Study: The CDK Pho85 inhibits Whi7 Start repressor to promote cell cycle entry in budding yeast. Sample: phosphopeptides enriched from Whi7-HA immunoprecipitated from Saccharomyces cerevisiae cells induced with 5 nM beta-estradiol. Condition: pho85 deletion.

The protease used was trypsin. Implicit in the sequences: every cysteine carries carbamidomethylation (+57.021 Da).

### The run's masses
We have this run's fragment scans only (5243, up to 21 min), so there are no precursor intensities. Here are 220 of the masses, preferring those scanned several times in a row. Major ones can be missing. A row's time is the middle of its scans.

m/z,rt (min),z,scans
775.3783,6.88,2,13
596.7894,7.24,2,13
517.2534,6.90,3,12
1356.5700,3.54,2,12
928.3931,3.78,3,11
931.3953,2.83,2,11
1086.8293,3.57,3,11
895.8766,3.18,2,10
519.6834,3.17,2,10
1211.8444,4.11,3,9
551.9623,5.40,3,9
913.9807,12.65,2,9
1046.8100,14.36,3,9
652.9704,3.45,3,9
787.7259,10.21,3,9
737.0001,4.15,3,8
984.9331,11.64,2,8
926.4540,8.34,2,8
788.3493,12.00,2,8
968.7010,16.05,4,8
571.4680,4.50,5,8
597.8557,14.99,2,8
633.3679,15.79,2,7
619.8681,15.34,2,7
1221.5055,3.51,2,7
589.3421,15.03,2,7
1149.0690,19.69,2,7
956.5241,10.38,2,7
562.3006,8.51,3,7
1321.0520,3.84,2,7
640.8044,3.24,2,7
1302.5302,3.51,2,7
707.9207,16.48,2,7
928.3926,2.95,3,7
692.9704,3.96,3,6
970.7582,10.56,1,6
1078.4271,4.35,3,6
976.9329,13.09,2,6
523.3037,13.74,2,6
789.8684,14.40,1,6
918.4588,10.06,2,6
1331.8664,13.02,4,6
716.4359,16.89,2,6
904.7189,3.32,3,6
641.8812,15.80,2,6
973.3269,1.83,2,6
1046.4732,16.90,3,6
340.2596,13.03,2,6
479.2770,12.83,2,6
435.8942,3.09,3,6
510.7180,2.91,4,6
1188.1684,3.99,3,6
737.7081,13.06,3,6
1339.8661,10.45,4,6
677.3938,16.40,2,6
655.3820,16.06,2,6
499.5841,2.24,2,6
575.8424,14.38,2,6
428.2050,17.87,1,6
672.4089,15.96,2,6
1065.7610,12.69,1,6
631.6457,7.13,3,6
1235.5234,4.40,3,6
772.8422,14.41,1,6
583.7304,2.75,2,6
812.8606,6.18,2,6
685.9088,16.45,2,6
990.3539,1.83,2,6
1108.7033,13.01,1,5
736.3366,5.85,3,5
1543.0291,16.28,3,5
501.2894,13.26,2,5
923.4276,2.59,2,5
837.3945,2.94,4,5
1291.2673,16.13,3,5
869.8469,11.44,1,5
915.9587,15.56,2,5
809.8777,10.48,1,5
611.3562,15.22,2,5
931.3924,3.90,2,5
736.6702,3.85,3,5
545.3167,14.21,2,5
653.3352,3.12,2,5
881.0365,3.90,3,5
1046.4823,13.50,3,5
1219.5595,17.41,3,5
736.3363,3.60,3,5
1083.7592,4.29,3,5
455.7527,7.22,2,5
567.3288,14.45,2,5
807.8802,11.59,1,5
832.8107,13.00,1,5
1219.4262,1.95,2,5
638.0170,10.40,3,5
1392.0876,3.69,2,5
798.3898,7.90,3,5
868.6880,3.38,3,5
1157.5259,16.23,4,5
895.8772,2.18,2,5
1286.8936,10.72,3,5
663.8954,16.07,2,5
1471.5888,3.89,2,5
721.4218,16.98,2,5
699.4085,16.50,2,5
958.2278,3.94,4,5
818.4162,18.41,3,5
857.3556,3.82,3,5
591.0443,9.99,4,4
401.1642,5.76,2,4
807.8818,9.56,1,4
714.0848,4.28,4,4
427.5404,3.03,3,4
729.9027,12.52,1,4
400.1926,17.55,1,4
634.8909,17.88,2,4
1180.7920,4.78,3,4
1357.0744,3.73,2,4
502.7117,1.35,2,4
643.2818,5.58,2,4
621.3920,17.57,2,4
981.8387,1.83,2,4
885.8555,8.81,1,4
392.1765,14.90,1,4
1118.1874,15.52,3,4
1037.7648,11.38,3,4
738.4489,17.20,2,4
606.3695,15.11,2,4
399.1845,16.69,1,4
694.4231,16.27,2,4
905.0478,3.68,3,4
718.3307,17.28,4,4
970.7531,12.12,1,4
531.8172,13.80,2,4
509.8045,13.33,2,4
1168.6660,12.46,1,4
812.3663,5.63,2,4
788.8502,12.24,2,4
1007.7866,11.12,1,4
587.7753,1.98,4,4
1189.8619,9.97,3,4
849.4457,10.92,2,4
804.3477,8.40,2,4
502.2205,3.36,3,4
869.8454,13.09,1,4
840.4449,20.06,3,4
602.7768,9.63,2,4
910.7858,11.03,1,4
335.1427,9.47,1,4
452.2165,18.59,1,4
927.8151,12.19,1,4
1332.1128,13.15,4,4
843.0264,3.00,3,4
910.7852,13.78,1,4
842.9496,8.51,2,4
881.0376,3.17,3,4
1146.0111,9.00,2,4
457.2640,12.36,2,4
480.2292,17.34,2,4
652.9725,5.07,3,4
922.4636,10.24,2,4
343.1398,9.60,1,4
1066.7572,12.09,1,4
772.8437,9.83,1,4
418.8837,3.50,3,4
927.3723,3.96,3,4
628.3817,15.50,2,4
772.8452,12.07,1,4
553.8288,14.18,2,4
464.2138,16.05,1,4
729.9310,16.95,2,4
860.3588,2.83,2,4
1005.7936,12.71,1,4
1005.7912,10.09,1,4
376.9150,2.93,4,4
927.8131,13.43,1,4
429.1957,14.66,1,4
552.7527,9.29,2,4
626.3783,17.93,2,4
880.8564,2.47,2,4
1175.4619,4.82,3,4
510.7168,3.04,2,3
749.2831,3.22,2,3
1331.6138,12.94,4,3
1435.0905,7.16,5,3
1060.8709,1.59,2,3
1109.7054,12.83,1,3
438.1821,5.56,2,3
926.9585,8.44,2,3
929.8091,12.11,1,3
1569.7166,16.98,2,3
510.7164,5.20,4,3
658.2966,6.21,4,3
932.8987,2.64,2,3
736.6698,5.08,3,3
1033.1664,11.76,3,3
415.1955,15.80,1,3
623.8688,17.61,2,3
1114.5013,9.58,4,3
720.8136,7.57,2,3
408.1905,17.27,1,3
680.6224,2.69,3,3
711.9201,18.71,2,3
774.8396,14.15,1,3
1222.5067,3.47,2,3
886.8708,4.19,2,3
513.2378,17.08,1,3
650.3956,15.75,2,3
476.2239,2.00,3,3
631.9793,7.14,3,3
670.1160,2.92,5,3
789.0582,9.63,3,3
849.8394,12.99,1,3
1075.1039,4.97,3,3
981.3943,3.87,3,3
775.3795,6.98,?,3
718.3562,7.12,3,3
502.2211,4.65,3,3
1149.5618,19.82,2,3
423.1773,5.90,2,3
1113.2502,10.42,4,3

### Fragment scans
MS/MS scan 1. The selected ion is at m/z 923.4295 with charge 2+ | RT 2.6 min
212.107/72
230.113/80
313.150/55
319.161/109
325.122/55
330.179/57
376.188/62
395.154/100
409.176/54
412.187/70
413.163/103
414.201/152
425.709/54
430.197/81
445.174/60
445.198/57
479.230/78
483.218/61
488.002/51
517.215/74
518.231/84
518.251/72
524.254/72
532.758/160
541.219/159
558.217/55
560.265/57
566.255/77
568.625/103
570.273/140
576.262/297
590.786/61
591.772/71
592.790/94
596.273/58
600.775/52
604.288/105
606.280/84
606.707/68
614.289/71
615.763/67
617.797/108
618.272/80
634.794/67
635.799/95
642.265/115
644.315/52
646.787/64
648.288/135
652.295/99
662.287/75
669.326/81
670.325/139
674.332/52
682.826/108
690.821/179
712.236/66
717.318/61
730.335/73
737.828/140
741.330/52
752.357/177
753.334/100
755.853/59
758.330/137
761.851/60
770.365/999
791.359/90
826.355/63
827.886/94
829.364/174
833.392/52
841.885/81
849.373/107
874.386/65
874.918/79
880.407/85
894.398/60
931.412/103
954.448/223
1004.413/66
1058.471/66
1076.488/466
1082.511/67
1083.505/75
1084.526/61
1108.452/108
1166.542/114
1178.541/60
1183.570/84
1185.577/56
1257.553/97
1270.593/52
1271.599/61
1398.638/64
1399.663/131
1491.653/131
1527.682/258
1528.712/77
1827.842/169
Proposed sequence: KPENAETPSQTSQEATQ
Match probability: 99%
Source protein: Sterol 24-C-methyltransferase ERG6 (ERG6, P25087)
Annotation:
319.161 y3
576.262 y5
1076.488 y10
1491.653 y14
669.326 b6
770.365 b7
954.448 b9
1082.511 b10
1183.570 b11
1270.593 b12
635.799 b12^2+
1398.638 b13
1527.682 b14
230.113 y2-18
430.197 y4-18
874.386 y8-18
1058.471 y10-18
652.295 b6-17
752.357 b7-18
753.334 b7-17
425.709 b8-17^2+
532.758 b10-18^2+
1166.542 b11-17
690.821 b13-18^2+
791.359 b15-17^2+
841.885 b16-17^2+
313.150 int PSQ
414.201 int TPSQ
1083.505 b10 M+1
1271.599 b12 M+1

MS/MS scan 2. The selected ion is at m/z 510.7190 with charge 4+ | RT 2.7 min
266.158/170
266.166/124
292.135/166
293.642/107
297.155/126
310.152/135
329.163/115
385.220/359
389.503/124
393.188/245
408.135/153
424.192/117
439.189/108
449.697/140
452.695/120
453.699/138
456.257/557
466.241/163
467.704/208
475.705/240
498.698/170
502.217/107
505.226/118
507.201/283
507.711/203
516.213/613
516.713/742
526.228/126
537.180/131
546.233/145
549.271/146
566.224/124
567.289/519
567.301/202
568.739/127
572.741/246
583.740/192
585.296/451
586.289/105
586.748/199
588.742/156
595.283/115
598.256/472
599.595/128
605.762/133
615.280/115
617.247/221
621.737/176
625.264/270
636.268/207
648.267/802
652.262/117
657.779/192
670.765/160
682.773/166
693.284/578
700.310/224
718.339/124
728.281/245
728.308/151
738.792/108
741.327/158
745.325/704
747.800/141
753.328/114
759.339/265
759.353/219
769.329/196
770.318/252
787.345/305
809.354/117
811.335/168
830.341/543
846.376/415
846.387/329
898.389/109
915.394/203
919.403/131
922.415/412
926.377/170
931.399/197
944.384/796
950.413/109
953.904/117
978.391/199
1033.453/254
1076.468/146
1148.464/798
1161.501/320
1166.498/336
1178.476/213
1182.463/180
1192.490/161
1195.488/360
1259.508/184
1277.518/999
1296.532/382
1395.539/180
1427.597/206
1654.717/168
Proposed sequence: DEYERHNSYTCEATHK
Match probability: 99%
Annotation:
385.220 y3
456.257 y4
585.296 y5
745.325 y6
846.376 y7
505.226 y8^2+
605.762 y10^2+
898.389 y14^2+
449.697 y14^4+
408.135 b3
537.180 b4
693.284 b5
830.341 b6
944.384 b7
516.213 b8^2+
648.267 b10^2+
728.281 b11^2+
266.158 y2-18
567.289 y5-18
728.308 y6-17
1192.490 y10-18
953.904 y15-18^2+
926.377 b7-18
507.201 b8-18^2+
588.742 b9-18^2+
1277.518 b10-18
310.152 int ATH
439.189 int EATH
516.713 b8^2+ M+1

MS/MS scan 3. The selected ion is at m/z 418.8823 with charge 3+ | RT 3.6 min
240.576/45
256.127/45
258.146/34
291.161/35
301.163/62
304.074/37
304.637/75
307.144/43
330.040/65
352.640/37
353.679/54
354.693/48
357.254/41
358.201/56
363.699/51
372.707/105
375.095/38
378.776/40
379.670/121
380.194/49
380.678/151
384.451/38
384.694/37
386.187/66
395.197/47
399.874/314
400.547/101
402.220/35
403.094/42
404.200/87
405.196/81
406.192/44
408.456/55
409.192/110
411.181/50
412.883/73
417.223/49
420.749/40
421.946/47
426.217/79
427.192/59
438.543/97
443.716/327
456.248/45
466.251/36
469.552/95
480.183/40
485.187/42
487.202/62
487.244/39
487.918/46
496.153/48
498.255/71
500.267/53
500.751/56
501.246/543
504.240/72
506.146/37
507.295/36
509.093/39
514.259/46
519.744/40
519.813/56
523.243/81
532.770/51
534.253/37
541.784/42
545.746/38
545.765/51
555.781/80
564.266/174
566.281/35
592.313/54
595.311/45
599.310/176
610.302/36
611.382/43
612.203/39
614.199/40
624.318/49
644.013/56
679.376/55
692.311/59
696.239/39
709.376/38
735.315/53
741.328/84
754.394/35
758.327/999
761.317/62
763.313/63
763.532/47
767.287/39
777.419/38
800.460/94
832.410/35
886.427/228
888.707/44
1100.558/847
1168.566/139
Proposed sequence: GPTIKPCPPCK
Match probability: 99%
Annotation:
307.144 y2
404.200 y3
501.246 y4
758.327 y6
379.670 y6^2+
886.427 y7
443.716 y7^2+
500.267 y8^2+
1100.558 y9
599.310 y10^2+
399.874 y10^3+
256.127 b3
754.394 b7
426.217 b8^2+
386.187 y3-18
541.784 y9-18^2+
417.223 b8-18^2+
545.765 b10-18^2+
412.883 prec-18^3+

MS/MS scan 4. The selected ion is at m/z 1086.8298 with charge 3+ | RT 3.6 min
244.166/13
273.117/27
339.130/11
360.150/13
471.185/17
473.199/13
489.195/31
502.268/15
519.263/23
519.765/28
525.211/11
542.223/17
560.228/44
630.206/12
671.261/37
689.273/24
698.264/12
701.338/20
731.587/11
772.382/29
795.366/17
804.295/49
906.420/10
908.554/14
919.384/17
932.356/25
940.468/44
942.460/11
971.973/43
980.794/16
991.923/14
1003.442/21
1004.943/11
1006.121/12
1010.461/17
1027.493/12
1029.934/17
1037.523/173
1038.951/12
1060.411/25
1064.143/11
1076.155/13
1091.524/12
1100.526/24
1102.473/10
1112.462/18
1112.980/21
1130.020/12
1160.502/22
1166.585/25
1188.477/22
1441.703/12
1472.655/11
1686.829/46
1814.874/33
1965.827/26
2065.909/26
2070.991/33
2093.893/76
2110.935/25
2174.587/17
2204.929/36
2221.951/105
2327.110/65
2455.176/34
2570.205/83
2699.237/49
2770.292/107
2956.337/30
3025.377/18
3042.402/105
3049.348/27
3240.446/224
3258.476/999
Proposed sequence: SESGQAEDQQQQQQHQQQQPPAAAEGEAPK
Match probability: 99%
Source protein: Protein BMH1 (BMH1, P29311)
Annotation:
244.166 y2
701.338 y7
772.382 y8
940.468 y10
1037.523 y11
519.263 y11^2+
1686.829 y16
1814.874 y17
971.973 y18^2+
2070.991 y19
2327.110 y21
2455.176 y22
2570.205 y23
2699.237 y24
2770.292 y25
3042.402 y28
489.195 b5
560.228 b6
689.273 b7
804.295 b8
932.356 b9
1060.411 b10
1188.477 b11
919.384 b16^2+
1965.827 b17
2093.893 b18
2221.951 b19
1472.655 b27^2+
1027.493 y19-17^2+
1091.524 y20-17^2+
3025.377 y28-17
471.185 b5-18
542.223 b6-18
671.261 b7-18
1038.951 b18-17^2+
2204.929 b19-17
1102.473 b19-18^2+
3258.476 prec
273.117 int SGQ
519.765 y11^2+ M+1

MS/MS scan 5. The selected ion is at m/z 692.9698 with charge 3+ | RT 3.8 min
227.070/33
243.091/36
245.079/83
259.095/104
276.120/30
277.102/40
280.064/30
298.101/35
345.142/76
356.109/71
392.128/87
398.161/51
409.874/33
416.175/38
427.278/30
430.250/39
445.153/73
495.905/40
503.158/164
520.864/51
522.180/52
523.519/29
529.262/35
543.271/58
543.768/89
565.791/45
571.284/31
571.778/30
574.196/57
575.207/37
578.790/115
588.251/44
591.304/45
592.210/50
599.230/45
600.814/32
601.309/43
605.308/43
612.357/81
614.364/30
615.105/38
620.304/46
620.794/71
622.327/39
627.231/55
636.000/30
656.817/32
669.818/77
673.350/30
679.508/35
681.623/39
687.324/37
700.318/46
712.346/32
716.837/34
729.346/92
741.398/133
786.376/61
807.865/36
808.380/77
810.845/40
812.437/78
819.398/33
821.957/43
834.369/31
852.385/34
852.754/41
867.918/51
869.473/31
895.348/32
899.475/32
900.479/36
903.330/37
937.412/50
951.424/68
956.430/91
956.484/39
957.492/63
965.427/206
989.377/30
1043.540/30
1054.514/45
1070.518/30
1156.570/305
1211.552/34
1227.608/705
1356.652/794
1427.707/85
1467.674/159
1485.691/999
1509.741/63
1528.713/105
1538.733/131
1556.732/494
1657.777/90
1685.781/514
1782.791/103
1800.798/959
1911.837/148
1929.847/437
Proposed sequence: NAARKAEASGEAAEEAEDEE
Match probability: 99%
Source protein: Small ribosomal subunit protein uS4B (RPS9B, P05755)
Annotation:
277.102 y2
392.128 y3
592.210 y5
612.357 b6
741.398 b7
812.437 b8
899.475 b9
956.484 b10
543.271 b11^2+
1156.570 b12
578.790 b12^2+
1227.608 b13
1356.652 b14
1485.691 b15
1556.732 b16
1685.781 b17
1800.798 b18
1929.847 b19
965.427 b19^2+
259.095 y2-18
503.158 y4-18
574.196 y5-18
937.412 y18-18^2+
605.308 b13-18^2+
669.818 b14-18^2+
1467.674 b15-18
1538.733 b16-18
1782.791 b18-18
1911.837 b19-18
1657.777 a17
245.079 int ED
345.142 int EASG
427.278 int AARK
445.153 int EAED

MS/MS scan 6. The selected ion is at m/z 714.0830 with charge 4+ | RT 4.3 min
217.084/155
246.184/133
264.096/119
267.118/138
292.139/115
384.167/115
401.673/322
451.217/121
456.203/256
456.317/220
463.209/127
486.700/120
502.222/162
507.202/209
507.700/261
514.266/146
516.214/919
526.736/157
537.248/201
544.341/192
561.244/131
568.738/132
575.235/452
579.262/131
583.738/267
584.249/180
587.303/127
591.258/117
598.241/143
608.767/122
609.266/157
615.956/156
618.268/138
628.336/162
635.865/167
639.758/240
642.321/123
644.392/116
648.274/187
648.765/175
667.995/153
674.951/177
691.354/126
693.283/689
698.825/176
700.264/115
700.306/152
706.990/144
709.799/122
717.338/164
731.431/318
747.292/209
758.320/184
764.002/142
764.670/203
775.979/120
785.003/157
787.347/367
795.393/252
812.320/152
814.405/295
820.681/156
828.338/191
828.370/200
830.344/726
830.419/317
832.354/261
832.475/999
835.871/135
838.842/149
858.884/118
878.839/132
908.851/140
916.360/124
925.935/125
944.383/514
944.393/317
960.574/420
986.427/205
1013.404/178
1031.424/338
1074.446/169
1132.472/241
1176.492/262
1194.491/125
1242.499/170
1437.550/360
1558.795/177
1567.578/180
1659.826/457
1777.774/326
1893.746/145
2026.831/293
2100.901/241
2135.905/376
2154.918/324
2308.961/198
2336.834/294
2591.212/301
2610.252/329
Compared with scan 2, this peptide measures about 813.46 Da heavier. The peaks in common include scan 2's b5, b6, b7, b8^2+ and b10^2+. Shifted by that mass: scan 2's y6 to 1558.795 (y14 here), y7 to 1659.826 (y15 here).
Proposed sequence: DEYERHNSYTCEATHKTSTSPIVK
Match probability: 99%
Annotation:
246.184 y2
456.317 y4
644.392 y6
731.431 y7
832.475 y8
960.574 y9
1558.795 y14
1659.826 y15
830.419 y15^2+
693.283 b5
830.344 b6
944.383 b7
1031.424 b8
516.214 b8^2+
1194.491 b9
648.274 b10^2+
828.338 b13^2+
878.839 b14^2+
1893.746 b15
832.354 b21^3+
2591.212 y22-18
812.320 b6-18
1013.404 b8-18
507.202 b8-18^2+
507.700 b8-17^2+
1176.492 b9-18
639.758 b10-17^2+
1437.550 b11-18
1567.578 b12-17
217.084 a2

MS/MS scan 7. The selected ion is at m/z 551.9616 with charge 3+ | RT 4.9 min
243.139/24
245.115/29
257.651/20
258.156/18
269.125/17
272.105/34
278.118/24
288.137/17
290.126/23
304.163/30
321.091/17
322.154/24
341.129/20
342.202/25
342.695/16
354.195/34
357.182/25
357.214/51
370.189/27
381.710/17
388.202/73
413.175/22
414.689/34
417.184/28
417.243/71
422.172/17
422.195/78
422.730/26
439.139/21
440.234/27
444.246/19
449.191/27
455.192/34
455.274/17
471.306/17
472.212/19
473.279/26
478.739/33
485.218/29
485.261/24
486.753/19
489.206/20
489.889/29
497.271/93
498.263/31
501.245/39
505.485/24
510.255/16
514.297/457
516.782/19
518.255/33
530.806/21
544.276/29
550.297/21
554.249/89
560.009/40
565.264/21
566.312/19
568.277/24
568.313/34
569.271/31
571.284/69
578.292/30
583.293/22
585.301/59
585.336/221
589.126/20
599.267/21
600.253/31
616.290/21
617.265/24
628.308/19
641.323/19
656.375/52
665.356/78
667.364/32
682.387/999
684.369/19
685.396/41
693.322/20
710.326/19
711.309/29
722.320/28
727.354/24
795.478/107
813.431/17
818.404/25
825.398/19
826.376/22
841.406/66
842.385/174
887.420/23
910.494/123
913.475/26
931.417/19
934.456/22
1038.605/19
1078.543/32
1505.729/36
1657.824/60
Proposed sequence: CKVNNKDLPAPIER
Match probability: 99%
Annotation:
304.163 y2
417.243 y3
514.297 y4
257.651 y4^2+
585.336 y5
682.387 y6
795.478 y7
910.494 y8
1038.605 y9
388.202 b3
616.290 b5
486.753 b8^2+
497.271 y4-17
568.313 y5-17
665.356 y6-17
272.105 b2-17
370.189 b3-18
485.218 b4-17
599.267 b5-17
727.354 b6-17
841.406 b7-18
842.385 b7-17
357.214 int KDL
472.212 int NNKD

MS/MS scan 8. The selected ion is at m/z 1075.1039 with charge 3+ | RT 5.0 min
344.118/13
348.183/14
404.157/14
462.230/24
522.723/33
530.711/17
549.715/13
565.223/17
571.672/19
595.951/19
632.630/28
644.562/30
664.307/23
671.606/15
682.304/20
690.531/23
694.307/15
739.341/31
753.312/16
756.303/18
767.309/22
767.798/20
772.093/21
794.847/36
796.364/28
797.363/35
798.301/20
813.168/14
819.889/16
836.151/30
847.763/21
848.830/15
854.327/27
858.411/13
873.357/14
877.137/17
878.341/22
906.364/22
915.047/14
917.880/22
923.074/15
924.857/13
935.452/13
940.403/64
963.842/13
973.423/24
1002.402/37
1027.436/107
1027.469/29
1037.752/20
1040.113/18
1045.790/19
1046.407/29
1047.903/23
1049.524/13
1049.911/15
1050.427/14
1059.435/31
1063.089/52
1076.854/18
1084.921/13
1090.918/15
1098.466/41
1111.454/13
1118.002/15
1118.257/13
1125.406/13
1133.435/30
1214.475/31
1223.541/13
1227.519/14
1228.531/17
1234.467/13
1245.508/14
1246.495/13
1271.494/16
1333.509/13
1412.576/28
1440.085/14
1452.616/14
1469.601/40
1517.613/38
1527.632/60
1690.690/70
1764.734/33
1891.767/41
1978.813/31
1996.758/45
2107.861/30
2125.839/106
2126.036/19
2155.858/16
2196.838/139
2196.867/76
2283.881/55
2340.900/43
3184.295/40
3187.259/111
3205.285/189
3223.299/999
Proposed sequence: GGSGGSHGGGSGFGGESGGSYGGGEEASGSGGGYGGGSGK
Match probability: 90%
Source protein: Keratin, type I cytoskeletal 9 (KRT9, P35527, Homo sapiens) (or a close relative), a common contaminant
Annotation:
348.183 y4
462.230 y6
682.304 y8
739.341 y9
796.364 y10
940.403 y12
1027.436 y13
1098.466 y14
1227.519 y15
1527.632 y19
1690.690 y20
917.880 y22^2+
1891.767 y23
1978.813 y24
2107.861 y25
1111.454 y27^2+
798.301 b11
1002.402 b13
1059.435 b14
1245.508 b16
767.309 b20^2+
848.830 b21^2+
1996.758 b25
2125.839 b26
2196.838 b27
2283.881 b28
2340.900 b29
1214.475 b30^2+
1271.494 b32^2+
664.307 y8-18
1452.616 y18-18
1333.509 y33-18^2+
549.715 b15-18^2+
1133.435 b28-18^2+
3223.299 prec
1228.531 y15 M+1

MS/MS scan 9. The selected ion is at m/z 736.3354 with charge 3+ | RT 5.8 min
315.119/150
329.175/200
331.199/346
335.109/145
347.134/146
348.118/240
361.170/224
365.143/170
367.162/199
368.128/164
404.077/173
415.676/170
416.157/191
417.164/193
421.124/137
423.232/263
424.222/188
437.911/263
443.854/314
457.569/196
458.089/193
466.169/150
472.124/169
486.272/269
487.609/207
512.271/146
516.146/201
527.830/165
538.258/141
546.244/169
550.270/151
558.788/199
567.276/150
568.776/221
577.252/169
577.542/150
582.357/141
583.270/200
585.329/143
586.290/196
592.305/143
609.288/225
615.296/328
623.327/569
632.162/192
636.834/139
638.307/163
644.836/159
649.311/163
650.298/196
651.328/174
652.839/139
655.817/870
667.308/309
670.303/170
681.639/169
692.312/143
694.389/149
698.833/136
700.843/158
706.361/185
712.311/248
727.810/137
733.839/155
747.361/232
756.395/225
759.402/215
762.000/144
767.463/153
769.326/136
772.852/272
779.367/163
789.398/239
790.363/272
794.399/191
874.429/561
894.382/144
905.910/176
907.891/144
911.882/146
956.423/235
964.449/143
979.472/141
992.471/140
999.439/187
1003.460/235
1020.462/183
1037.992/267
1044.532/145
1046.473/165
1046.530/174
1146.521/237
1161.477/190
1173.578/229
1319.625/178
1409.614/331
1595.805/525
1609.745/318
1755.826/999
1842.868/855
Proposed sequence: NSYSCSVVHEGLHNHHTTK
Match probability: 99%
Annotation:
486.272 y4
623.327 y5
874.429 y7
1044.532 y9
1173.578 y10
655.817 y11^2+
1595.805 y14
1755.826 y15
1842.868 y16
1003.460 y17^2+
365.143 b3
667.308 b12^2+
331.199 y3-18
789.398 y14-18^2+
1037.992 y18-18^2+
347.134 b3-18
348.118 b3-17

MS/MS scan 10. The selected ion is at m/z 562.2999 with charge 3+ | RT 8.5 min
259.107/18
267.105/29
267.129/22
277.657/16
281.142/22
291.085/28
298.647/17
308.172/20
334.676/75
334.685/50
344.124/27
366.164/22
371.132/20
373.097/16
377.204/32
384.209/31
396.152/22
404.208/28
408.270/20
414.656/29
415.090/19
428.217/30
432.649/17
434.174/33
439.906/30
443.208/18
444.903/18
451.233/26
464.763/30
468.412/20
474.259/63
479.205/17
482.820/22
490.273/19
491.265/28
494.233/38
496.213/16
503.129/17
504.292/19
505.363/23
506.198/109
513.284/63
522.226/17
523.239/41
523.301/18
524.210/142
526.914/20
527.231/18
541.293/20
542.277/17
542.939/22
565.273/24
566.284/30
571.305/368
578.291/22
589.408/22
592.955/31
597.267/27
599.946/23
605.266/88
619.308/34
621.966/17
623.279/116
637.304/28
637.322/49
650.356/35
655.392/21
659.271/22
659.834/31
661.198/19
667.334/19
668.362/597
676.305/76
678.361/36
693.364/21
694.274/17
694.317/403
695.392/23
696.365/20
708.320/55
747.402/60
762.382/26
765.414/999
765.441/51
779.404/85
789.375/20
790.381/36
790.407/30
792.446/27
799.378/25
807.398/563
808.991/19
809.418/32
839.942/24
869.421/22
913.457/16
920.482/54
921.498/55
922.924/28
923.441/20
Proposed sequence: EHEQVALIPPPPTEK
Match probability: 99%
Source protein: Protein SRL3 (SRL3, P36167)
Annotation:
377.204 y3
474.259 y4
571.305 y5
668.362 y6
334.685 y6^2+
765.414 y7
267.105 b2
396.152 b3
524.210 b4
623.279 b5
694.317 b6
807.398 b7
404.208 b7^2+
920.482 b8
650.356 y6-18
747.402 y7-18
523.301 y10-17^2+
506.198 b4-18
605.266 b5-18
676.305 b6-18
790.381 b7-17
696.365 b13-18^2+
496.213 a4
779.404 a7
428.217 int EQVA
494.233 int HEQV
619.308 int PPPPTE

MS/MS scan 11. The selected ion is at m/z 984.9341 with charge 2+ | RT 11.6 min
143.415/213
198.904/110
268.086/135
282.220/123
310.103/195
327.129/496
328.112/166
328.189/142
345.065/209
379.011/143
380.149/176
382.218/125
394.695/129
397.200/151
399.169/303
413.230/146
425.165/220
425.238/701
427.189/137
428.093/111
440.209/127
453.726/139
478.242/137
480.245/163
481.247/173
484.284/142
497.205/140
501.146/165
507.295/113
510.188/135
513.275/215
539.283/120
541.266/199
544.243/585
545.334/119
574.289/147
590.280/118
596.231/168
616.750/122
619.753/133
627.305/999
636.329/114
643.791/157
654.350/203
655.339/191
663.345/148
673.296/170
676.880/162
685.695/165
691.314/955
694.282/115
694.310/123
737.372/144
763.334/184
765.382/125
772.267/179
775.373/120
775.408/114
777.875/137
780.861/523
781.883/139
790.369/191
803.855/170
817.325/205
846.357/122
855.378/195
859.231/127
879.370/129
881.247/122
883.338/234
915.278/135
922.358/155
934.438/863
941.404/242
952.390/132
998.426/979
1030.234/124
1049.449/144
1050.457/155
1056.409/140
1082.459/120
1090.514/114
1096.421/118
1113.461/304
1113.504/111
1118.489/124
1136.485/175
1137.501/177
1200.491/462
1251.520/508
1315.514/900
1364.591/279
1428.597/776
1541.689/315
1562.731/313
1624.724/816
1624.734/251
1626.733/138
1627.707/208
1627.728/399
Proposed sequence: NTEPVLDSDGSYFM(ox)YSK
Match probability: 99%
Annotation:
544.243 y4
691.314 y5
941.404 y7
998.426 y8
1113.461 y9
1200.491 y10
1315.514 y11
1428.597 y12
1624.724 y14
541.266 b5
654.350 b6
480.245 y4-64
673.296 y5-18
934.438 y8-64
1096.421 y9-17
1136.485 y10-64
1251.520 y11-64
803.855 y14-18^2+
327.129 b3-18
328.112 b3-17
425.165 b4-17
636.329 b6-18
328.189 int VLD
425.238 int PVLD

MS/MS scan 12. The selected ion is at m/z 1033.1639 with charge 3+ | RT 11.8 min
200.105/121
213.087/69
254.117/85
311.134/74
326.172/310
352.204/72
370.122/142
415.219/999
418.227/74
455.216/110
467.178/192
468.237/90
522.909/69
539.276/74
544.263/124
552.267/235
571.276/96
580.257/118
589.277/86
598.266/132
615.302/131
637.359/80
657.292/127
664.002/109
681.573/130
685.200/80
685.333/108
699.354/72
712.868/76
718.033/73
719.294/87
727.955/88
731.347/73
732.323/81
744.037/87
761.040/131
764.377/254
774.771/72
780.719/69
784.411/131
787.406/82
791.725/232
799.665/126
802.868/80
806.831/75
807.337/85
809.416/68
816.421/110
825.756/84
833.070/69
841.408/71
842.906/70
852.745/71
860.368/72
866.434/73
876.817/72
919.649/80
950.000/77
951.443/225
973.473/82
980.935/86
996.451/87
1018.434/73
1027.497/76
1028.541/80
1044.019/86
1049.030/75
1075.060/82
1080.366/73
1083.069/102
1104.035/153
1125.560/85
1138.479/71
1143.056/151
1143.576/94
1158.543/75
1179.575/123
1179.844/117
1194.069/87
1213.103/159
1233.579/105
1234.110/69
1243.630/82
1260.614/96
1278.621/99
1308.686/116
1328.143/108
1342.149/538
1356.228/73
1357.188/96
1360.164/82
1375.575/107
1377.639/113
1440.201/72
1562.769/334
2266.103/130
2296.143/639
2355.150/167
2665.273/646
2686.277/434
Proposed sequence: EEEPILAPSVKDYRPAEETEAQAEPVEA
Match probability: 90%
Source protein: Small ribosomal subunit protein uS3 (RPS3, P05750)
Annotation:
415.219 y4
544.263 y5
615.302 y6
1158.543 y21^2+
1194.069 y22^2+
598.266 b5
1308.686 b12
1027.497 b18^2+
2355.150 b21
1342.149 b24^2+
1440.201 b26^2+
370.122 b3-18
467.178 b4-18
580.257 b5-18
764.377 b7-18
2266.103 b20-18
1233.579 b22-17^2+
2665.273 b24-18
326.172 int EPV
455.216 int EPVE

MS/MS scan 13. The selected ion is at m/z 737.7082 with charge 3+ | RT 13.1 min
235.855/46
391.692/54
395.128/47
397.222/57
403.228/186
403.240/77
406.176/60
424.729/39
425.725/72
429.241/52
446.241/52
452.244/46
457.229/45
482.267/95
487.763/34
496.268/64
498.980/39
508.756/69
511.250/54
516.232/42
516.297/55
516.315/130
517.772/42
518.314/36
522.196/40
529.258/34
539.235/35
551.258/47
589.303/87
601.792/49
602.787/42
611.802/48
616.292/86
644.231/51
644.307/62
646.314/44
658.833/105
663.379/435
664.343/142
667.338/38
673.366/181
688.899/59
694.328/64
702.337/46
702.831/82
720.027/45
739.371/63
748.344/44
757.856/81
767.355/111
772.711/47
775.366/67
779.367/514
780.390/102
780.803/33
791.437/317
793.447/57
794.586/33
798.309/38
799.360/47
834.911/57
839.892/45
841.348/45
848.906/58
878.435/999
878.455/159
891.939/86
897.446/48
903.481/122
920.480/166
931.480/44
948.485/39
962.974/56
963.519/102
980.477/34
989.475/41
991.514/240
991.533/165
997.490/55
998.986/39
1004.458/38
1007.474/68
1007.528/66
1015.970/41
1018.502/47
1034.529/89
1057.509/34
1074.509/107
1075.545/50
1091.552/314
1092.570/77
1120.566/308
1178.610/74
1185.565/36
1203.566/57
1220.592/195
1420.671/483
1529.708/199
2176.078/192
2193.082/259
Proposed sequence: LGEHNIDVLEGNEQFINAAK
Match probability: 99%
Source protein: Trypsin (P00761, Sus scrofa), a common contaminant
Annotation:
403.228 y4
516.315 y5
663.379 y6
791.437 y7
920.480 y8
1034.529 y9
517.772 y9^2+
1091.552 y10
1220.592 y11
667.338 y12^2+
551.258 b5
664.343 b6
779.367 b7
878.435 b8
991.514 b9
496.268 b9^2+
1120.566 b10
589.303 b11^2+
646.314 b12^2+
1420.671 b13
997.490 b18^2+
508.756 y9-18^2+
1074.509 y10-17
1203.566 y11-17
601.792 y11-18^2+
658.833 y12-17^2+
702.337 b13-17^2+
839.892 b15-17^2+
1092.570 a10
446.241 int FINA
457.229 int DVLE

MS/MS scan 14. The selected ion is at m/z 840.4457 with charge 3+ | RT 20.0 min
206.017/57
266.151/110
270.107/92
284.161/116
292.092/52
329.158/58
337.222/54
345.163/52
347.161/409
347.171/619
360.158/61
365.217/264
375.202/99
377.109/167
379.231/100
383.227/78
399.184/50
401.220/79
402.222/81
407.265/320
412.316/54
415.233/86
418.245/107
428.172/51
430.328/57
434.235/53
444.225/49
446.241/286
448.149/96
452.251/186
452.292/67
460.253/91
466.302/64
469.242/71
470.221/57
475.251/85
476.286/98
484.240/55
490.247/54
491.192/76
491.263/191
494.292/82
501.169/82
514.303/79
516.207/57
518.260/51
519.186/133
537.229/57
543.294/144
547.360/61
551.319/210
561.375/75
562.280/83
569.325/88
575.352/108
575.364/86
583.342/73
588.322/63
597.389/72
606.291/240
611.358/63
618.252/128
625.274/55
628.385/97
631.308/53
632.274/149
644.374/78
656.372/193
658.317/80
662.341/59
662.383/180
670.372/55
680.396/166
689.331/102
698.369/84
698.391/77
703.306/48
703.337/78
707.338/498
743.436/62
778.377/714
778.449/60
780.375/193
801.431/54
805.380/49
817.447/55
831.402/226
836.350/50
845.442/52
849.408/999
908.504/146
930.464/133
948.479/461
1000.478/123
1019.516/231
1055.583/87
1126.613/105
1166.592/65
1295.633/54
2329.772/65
Proposed sequence: AQFVPLPVSVSVEFAVAATDCIAK
Match probability: 99%
Source protein: Alpha-2-HS-glycoprotein (AHSG, P12763, Bos taurus), a common contaminant
Annotation:
491.263 y4
606.291 y5
707.338 y6
778.377 y7
849.408 y8
948.479 y9
1019.516 y10
1166.592 y11
1295.633 y12
347.171 b3
446.241 b4
543.294 b5
656.372 b6
689.331 y6-18
345.163 y6-18^2+
831.402 y8-18
930.464 y9-18
329.158 b3-18
418.245 a4
628.385 a6
266.151 int PVS-18
284.161 int PVS
375.202 int QFV
383.227 int PVSV
407.265 int VPLP
448.149 int ATDC
569.325 int PVSVSV

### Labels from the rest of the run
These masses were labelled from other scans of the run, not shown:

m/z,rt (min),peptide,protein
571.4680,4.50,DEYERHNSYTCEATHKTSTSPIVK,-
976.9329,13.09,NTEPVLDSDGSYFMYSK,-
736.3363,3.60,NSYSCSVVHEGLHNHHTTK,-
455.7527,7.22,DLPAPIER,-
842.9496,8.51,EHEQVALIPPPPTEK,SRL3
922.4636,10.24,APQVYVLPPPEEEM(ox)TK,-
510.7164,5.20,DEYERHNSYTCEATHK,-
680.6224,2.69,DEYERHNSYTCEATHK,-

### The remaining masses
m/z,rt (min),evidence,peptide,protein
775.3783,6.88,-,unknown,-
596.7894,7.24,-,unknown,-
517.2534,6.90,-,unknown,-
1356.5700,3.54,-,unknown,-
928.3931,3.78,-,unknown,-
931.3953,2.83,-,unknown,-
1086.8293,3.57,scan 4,SESGQAEDQQQQQQHQQQQPPAAAEGEAPK,BMH1
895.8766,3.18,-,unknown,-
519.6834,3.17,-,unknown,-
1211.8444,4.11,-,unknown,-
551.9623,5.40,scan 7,CKVNNKDLPAPIER,-
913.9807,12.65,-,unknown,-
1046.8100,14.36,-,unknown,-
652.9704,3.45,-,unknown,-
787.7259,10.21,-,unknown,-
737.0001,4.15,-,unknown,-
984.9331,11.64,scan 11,NTEPVLDSDGSYFM(ox)YSK,-
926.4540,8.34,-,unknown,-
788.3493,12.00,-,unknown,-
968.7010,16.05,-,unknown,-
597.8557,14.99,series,"likely an ethoxylated polymer, in a series with steps of C2H4O",-
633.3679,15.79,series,"likely an ethoxylated polymer, in a series with steps of C2H4O",-
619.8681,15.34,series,"likely an ethoxylated polymer, in a series with steps of C2H4O",-
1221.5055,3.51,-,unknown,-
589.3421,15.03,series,"likely an ethoxylated polymer, in a series with steps of C2H4O",-
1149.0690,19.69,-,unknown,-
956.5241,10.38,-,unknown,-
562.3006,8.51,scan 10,EHEQVALIPPPPTEK,SRL3
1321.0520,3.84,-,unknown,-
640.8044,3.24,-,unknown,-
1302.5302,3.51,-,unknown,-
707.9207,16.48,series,"likely an ethoxylated polymer, in a series with steps of C2H4O",-
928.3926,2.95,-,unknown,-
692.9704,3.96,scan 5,NAARKAEASGEAAEEAEDEE,RPS9B
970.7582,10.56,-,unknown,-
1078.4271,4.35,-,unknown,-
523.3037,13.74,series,"likely an ethoxylated polymer, in a series with steps of C2H4O",-
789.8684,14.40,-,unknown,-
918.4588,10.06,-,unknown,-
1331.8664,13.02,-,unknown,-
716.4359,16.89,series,"likely an ethoxylated polymer, in a series with steps of C2H4O",-
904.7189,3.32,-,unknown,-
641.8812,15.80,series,"likely an ethoxylated polymer, in a series with steps of C2H4O",-
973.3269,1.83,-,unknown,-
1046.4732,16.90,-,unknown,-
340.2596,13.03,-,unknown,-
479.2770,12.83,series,"likely an ethoxylated polymer, in a series with steps of C2H4O",-
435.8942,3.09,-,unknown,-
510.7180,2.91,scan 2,DEYERHNSYTCEATHK,-
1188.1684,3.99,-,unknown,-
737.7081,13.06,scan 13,LGEHNIDVLEGNEQFINAAK,"Trypsin (P00761) of Sus scrofa, a contaminant"
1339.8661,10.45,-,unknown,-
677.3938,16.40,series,"likely an ethoxylated polymer, in a series with steps of C2H4O",-
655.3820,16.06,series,"likely an ethoxylated polymer, in a series with steps of C2H4O",-
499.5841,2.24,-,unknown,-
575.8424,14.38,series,"likely an ethoxylated polymer, in a series with steps of C2H4O",-
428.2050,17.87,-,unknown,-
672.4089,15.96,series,"likely an ethoxylated polymer, in a series with steps of C2H4O",-
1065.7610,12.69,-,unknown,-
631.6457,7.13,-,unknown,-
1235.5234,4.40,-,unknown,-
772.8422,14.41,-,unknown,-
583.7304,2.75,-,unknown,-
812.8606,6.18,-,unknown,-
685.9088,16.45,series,"likely an ethoxylated polymer, in a series with steps of C2H4O",-
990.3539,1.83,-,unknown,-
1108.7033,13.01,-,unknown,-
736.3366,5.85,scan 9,NSYSCSVVHEGLHNHHTTK,-
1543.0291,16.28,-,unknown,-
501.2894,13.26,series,"likely an ethoxylated polymer, in a series with steps of C2H4O",-
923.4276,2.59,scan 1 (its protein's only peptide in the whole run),KPENAETPSQTSQEATQ,ERG6 (rests on one peptide)
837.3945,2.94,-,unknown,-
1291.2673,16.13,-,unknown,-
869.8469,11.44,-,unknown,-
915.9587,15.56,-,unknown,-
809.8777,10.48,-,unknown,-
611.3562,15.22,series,"likely an ethoxylated polymer, in a series with steps of C2H4O",-
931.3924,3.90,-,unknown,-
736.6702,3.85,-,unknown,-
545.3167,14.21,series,"likely an ethoxylated polymer, in a series with steps of C2H4O",-
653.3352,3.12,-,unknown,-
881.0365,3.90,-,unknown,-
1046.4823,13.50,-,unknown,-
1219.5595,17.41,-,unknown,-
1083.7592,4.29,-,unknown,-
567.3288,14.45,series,"likely an ethoxylated polymer, in a series with steps of C2H4O",-
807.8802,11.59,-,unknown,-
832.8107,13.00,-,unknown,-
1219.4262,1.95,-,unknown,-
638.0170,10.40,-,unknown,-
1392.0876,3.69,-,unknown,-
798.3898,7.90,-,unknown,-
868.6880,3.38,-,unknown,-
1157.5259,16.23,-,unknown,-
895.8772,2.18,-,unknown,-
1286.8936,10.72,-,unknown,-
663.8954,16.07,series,"likely an ethoxylated polymer, in a series with steps of C2H4O",-
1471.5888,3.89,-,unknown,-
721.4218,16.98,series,"likely an ethoxylated polymer, in a series with steps of C2H4O",-
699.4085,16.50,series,"likely an ethoxylated polymer, in a series with steps of C2H4O",-
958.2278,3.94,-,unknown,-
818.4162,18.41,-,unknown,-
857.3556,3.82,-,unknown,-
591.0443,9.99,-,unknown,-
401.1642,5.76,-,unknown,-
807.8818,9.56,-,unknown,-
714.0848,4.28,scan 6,DEYERHNSYTCEATHKTSTSPIVK,-
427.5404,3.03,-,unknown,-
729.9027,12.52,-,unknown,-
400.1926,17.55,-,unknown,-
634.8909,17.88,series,"likely an ethoxylated polymer, in a series with steps of C2H4O",-
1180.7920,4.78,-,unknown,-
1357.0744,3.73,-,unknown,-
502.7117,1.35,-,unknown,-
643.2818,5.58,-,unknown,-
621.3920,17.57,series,"likely an ethoxylated polymer, in a series with steps of C2H4O",-
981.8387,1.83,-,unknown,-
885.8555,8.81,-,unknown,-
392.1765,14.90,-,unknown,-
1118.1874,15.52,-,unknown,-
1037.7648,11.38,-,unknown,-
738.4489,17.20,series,"likely an ethoxylated polymer, in a series with steps of C2H4O",-
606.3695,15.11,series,"likely an ethoxylated polymer, in a series with steps of C2H4O",-
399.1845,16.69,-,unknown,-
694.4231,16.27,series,"likely an ethoxylated polymer, in a series with steps of C2H4O",-
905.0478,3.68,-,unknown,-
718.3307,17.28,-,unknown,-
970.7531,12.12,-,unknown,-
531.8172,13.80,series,"likely an ethoxylated polymer, in a series with steps of C2H4O",-
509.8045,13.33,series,"likely an ethoxylated polymer, in a series with steps of C2H4O",-
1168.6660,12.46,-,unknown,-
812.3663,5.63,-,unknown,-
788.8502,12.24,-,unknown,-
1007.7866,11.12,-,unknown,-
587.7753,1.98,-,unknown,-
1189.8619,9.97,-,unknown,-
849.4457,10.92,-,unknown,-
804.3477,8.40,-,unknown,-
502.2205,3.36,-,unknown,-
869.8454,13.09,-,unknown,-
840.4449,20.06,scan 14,AQFVPLPVSVSVEFAVAATDCIAK,"AHSG of Bos taurus, a contaminant"
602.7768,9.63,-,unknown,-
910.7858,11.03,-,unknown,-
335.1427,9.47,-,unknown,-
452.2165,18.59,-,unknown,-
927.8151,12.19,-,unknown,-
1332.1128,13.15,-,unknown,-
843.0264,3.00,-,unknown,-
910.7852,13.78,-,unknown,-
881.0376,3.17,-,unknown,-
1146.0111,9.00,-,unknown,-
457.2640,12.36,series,"likely an ethoxylated polymer, in a series with steps of C2H4O",-
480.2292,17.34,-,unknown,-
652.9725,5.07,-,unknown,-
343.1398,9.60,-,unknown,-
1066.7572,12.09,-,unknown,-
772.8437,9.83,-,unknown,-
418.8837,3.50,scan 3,GPTIKPCPPCK,-
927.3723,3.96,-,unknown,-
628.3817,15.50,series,"likely an ethoxylated polymer, in a series with steps of C2H4O",-
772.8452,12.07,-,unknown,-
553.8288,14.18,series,"likely an ethoxylated polymer, in a series with steps of C2H4O",-
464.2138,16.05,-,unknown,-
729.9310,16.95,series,"likely an ethoxylated polymer, in a series with steps of C2H4O",-
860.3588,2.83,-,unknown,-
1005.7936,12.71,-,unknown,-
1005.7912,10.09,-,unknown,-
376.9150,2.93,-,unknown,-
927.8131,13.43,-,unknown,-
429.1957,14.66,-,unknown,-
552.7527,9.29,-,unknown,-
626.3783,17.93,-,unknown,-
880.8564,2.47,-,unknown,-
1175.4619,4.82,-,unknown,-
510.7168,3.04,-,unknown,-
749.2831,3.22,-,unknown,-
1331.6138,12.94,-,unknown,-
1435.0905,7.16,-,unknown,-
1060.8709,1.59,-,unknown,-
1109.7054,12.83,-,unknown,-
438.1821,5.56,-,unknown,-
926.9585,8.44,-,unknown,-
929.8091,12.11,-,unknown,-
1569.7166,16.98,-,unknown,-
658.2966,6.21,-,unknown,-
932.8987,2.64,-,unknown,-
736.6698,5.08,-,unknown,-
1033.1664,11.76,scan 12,EEEPILAPSVKDYRPAEETEAQAEPVEA,RPS3
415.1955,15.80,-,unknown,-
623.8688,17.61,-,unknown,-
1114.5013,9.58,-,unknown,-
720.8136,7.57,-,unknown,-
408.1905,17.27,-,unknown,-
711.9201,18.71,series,"likely an ethoxylated polymer, in a series with steps of C2H4O",-
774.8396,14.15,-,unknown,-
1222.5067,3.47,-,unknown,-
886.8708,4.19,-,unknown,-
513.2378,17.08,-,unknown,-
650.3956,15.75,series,"likely an ethoxylated polymer, in a series with steps of C2H4O",-
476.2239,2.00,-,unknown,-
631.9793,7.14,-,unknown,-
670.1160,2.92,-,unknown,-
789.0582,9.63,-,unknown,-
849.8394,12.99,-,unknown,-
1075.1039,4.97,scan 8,GGSGGSHGGGSGFGGESGGSYGGGEEASGSGGGYGGGSGK,"KRT9 of Homo sapiens (or a close relative), a contaminant"
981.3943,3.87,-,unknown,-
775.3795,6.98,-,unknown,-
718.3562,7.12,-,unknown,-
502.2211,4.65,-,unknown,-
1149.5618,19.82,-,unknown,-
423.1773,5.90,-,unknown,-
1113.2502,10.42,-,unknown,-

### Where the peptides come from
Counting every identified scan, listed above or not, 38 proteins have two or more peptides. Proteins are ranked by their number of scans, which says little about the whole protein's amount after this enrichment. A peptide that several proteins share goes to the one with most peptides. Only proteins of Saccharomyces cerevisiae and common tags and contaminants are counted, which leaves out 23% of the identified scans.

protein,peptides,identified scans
"Protein SRL3 (SRL3, P36167)",27,127
"Protein BMH1 (BMH1, P29311)",5,30
"Small ribosomal subunit protein uS4B (RPS9B, P05755)",3,14
"RNA polymerase II degradation factor 1 (DEF1, P35732)",4,12
"Trypsin (P00761, Sus scrofa), a common contaminant",4,12
"Small ribosomal subunit protein uS3 (RPS3, P05750)",3,9
"Alpha-2-HS-glycoprotein (AHSG, P12763, Bos taurus), a common contaminant",3,9
"Keratin, type II cytoskeletal 1 (KRT1, P04264, Homo sapiens), a common contaminant",8,8
"Small ribosomal subunit protein uS10 (RPS20, P38701)",5,8
"Keratin, type I cytoskeletal 9 (KRT9, P35527, Homo sapiens), a common contaminant",5,8
"Large ribosomal subunit protein uL24B (RPL26B, P53221) (or a close relative)",4,6
"Heat shock protein SSA2 (SSA2, P10592) (or a close relative)",4,6
"Immunoglobulin G-binding protein G (spg, P06654, Streptococcus sp.), a common contaminant",4,6
"ATP-dependent molecular chaperone HSC82 (HSC82, P15108)",4,5
"Keratin, type I cytoskeletal 10 (KRT10, P13645, Homo sapiens), a common contaminant",4,5
"Small ribosomal subunit protein uS13A (RPS18A, P0CX55)",2,5
"Cyclin-dependent kinases regulatory subunit (CKS1, P20486)",2,5
"Small ribosomal subunit protein eS19A (RPS19A, P07280) (or a close relative)",2,5
"Small ribosomal subunit protein eS6A (RPS6A, P0CX37)",3,4
"Transposon Ty1-DR6 Gag polyprotein (TY1A-DR6, P0CX70) (or a close relative)",2,4
"Glucokinase-1 (GLK1, P17709)",2,4
"Small ribosomal subunit protein uS4A (RPS9A, O13516)",2,4
"ATP-dependent RNA helicase SUB2 (SUB2, A6ZXP4)",2,4
"Enolase 2 (ENO2, P00925)",3,3
"Elongation factor 1-alpha (TEF1, P02994)",2,3
"Large ribosomal subunit protein eL13A (RPL13A, Q12690) (or a close relative)",2,3
"Ras-like protein 2 (RAS2, P01120)",2,3
"Small ribosomal subunit protein uS11A (RPS14A, P06367) (or a close relative)",2,3
"Small ribosomal subunit protein eS17B (RPS17B, P14127) (or a close relative)",2,3
"LAS seventeen-binding protein 3 (LSB3, P43603)",2,3
"Endoplasmic reticulum chaperone BiP (KAR2, P16474)",2,2
"Coatomer subunit beta' (SEC27, P41811)",2,2
"Large ribosomal subunit protein eL19A (RPL19A, P0CX82)",2,2
"Large ribosomal subunit protein uL3 (RPL3, P14126)",2,2
"Protein PET10 (PET10, P36139)",2,2
"12 kDa heat shock protein (HSP12, P22943)",2,2
"Ribosome-associated molecular chaperone SSB1 (SSB1, P11484) (or a close relative)",2,2
"Suppressor protein STM1 (STM1, P39015)",2,2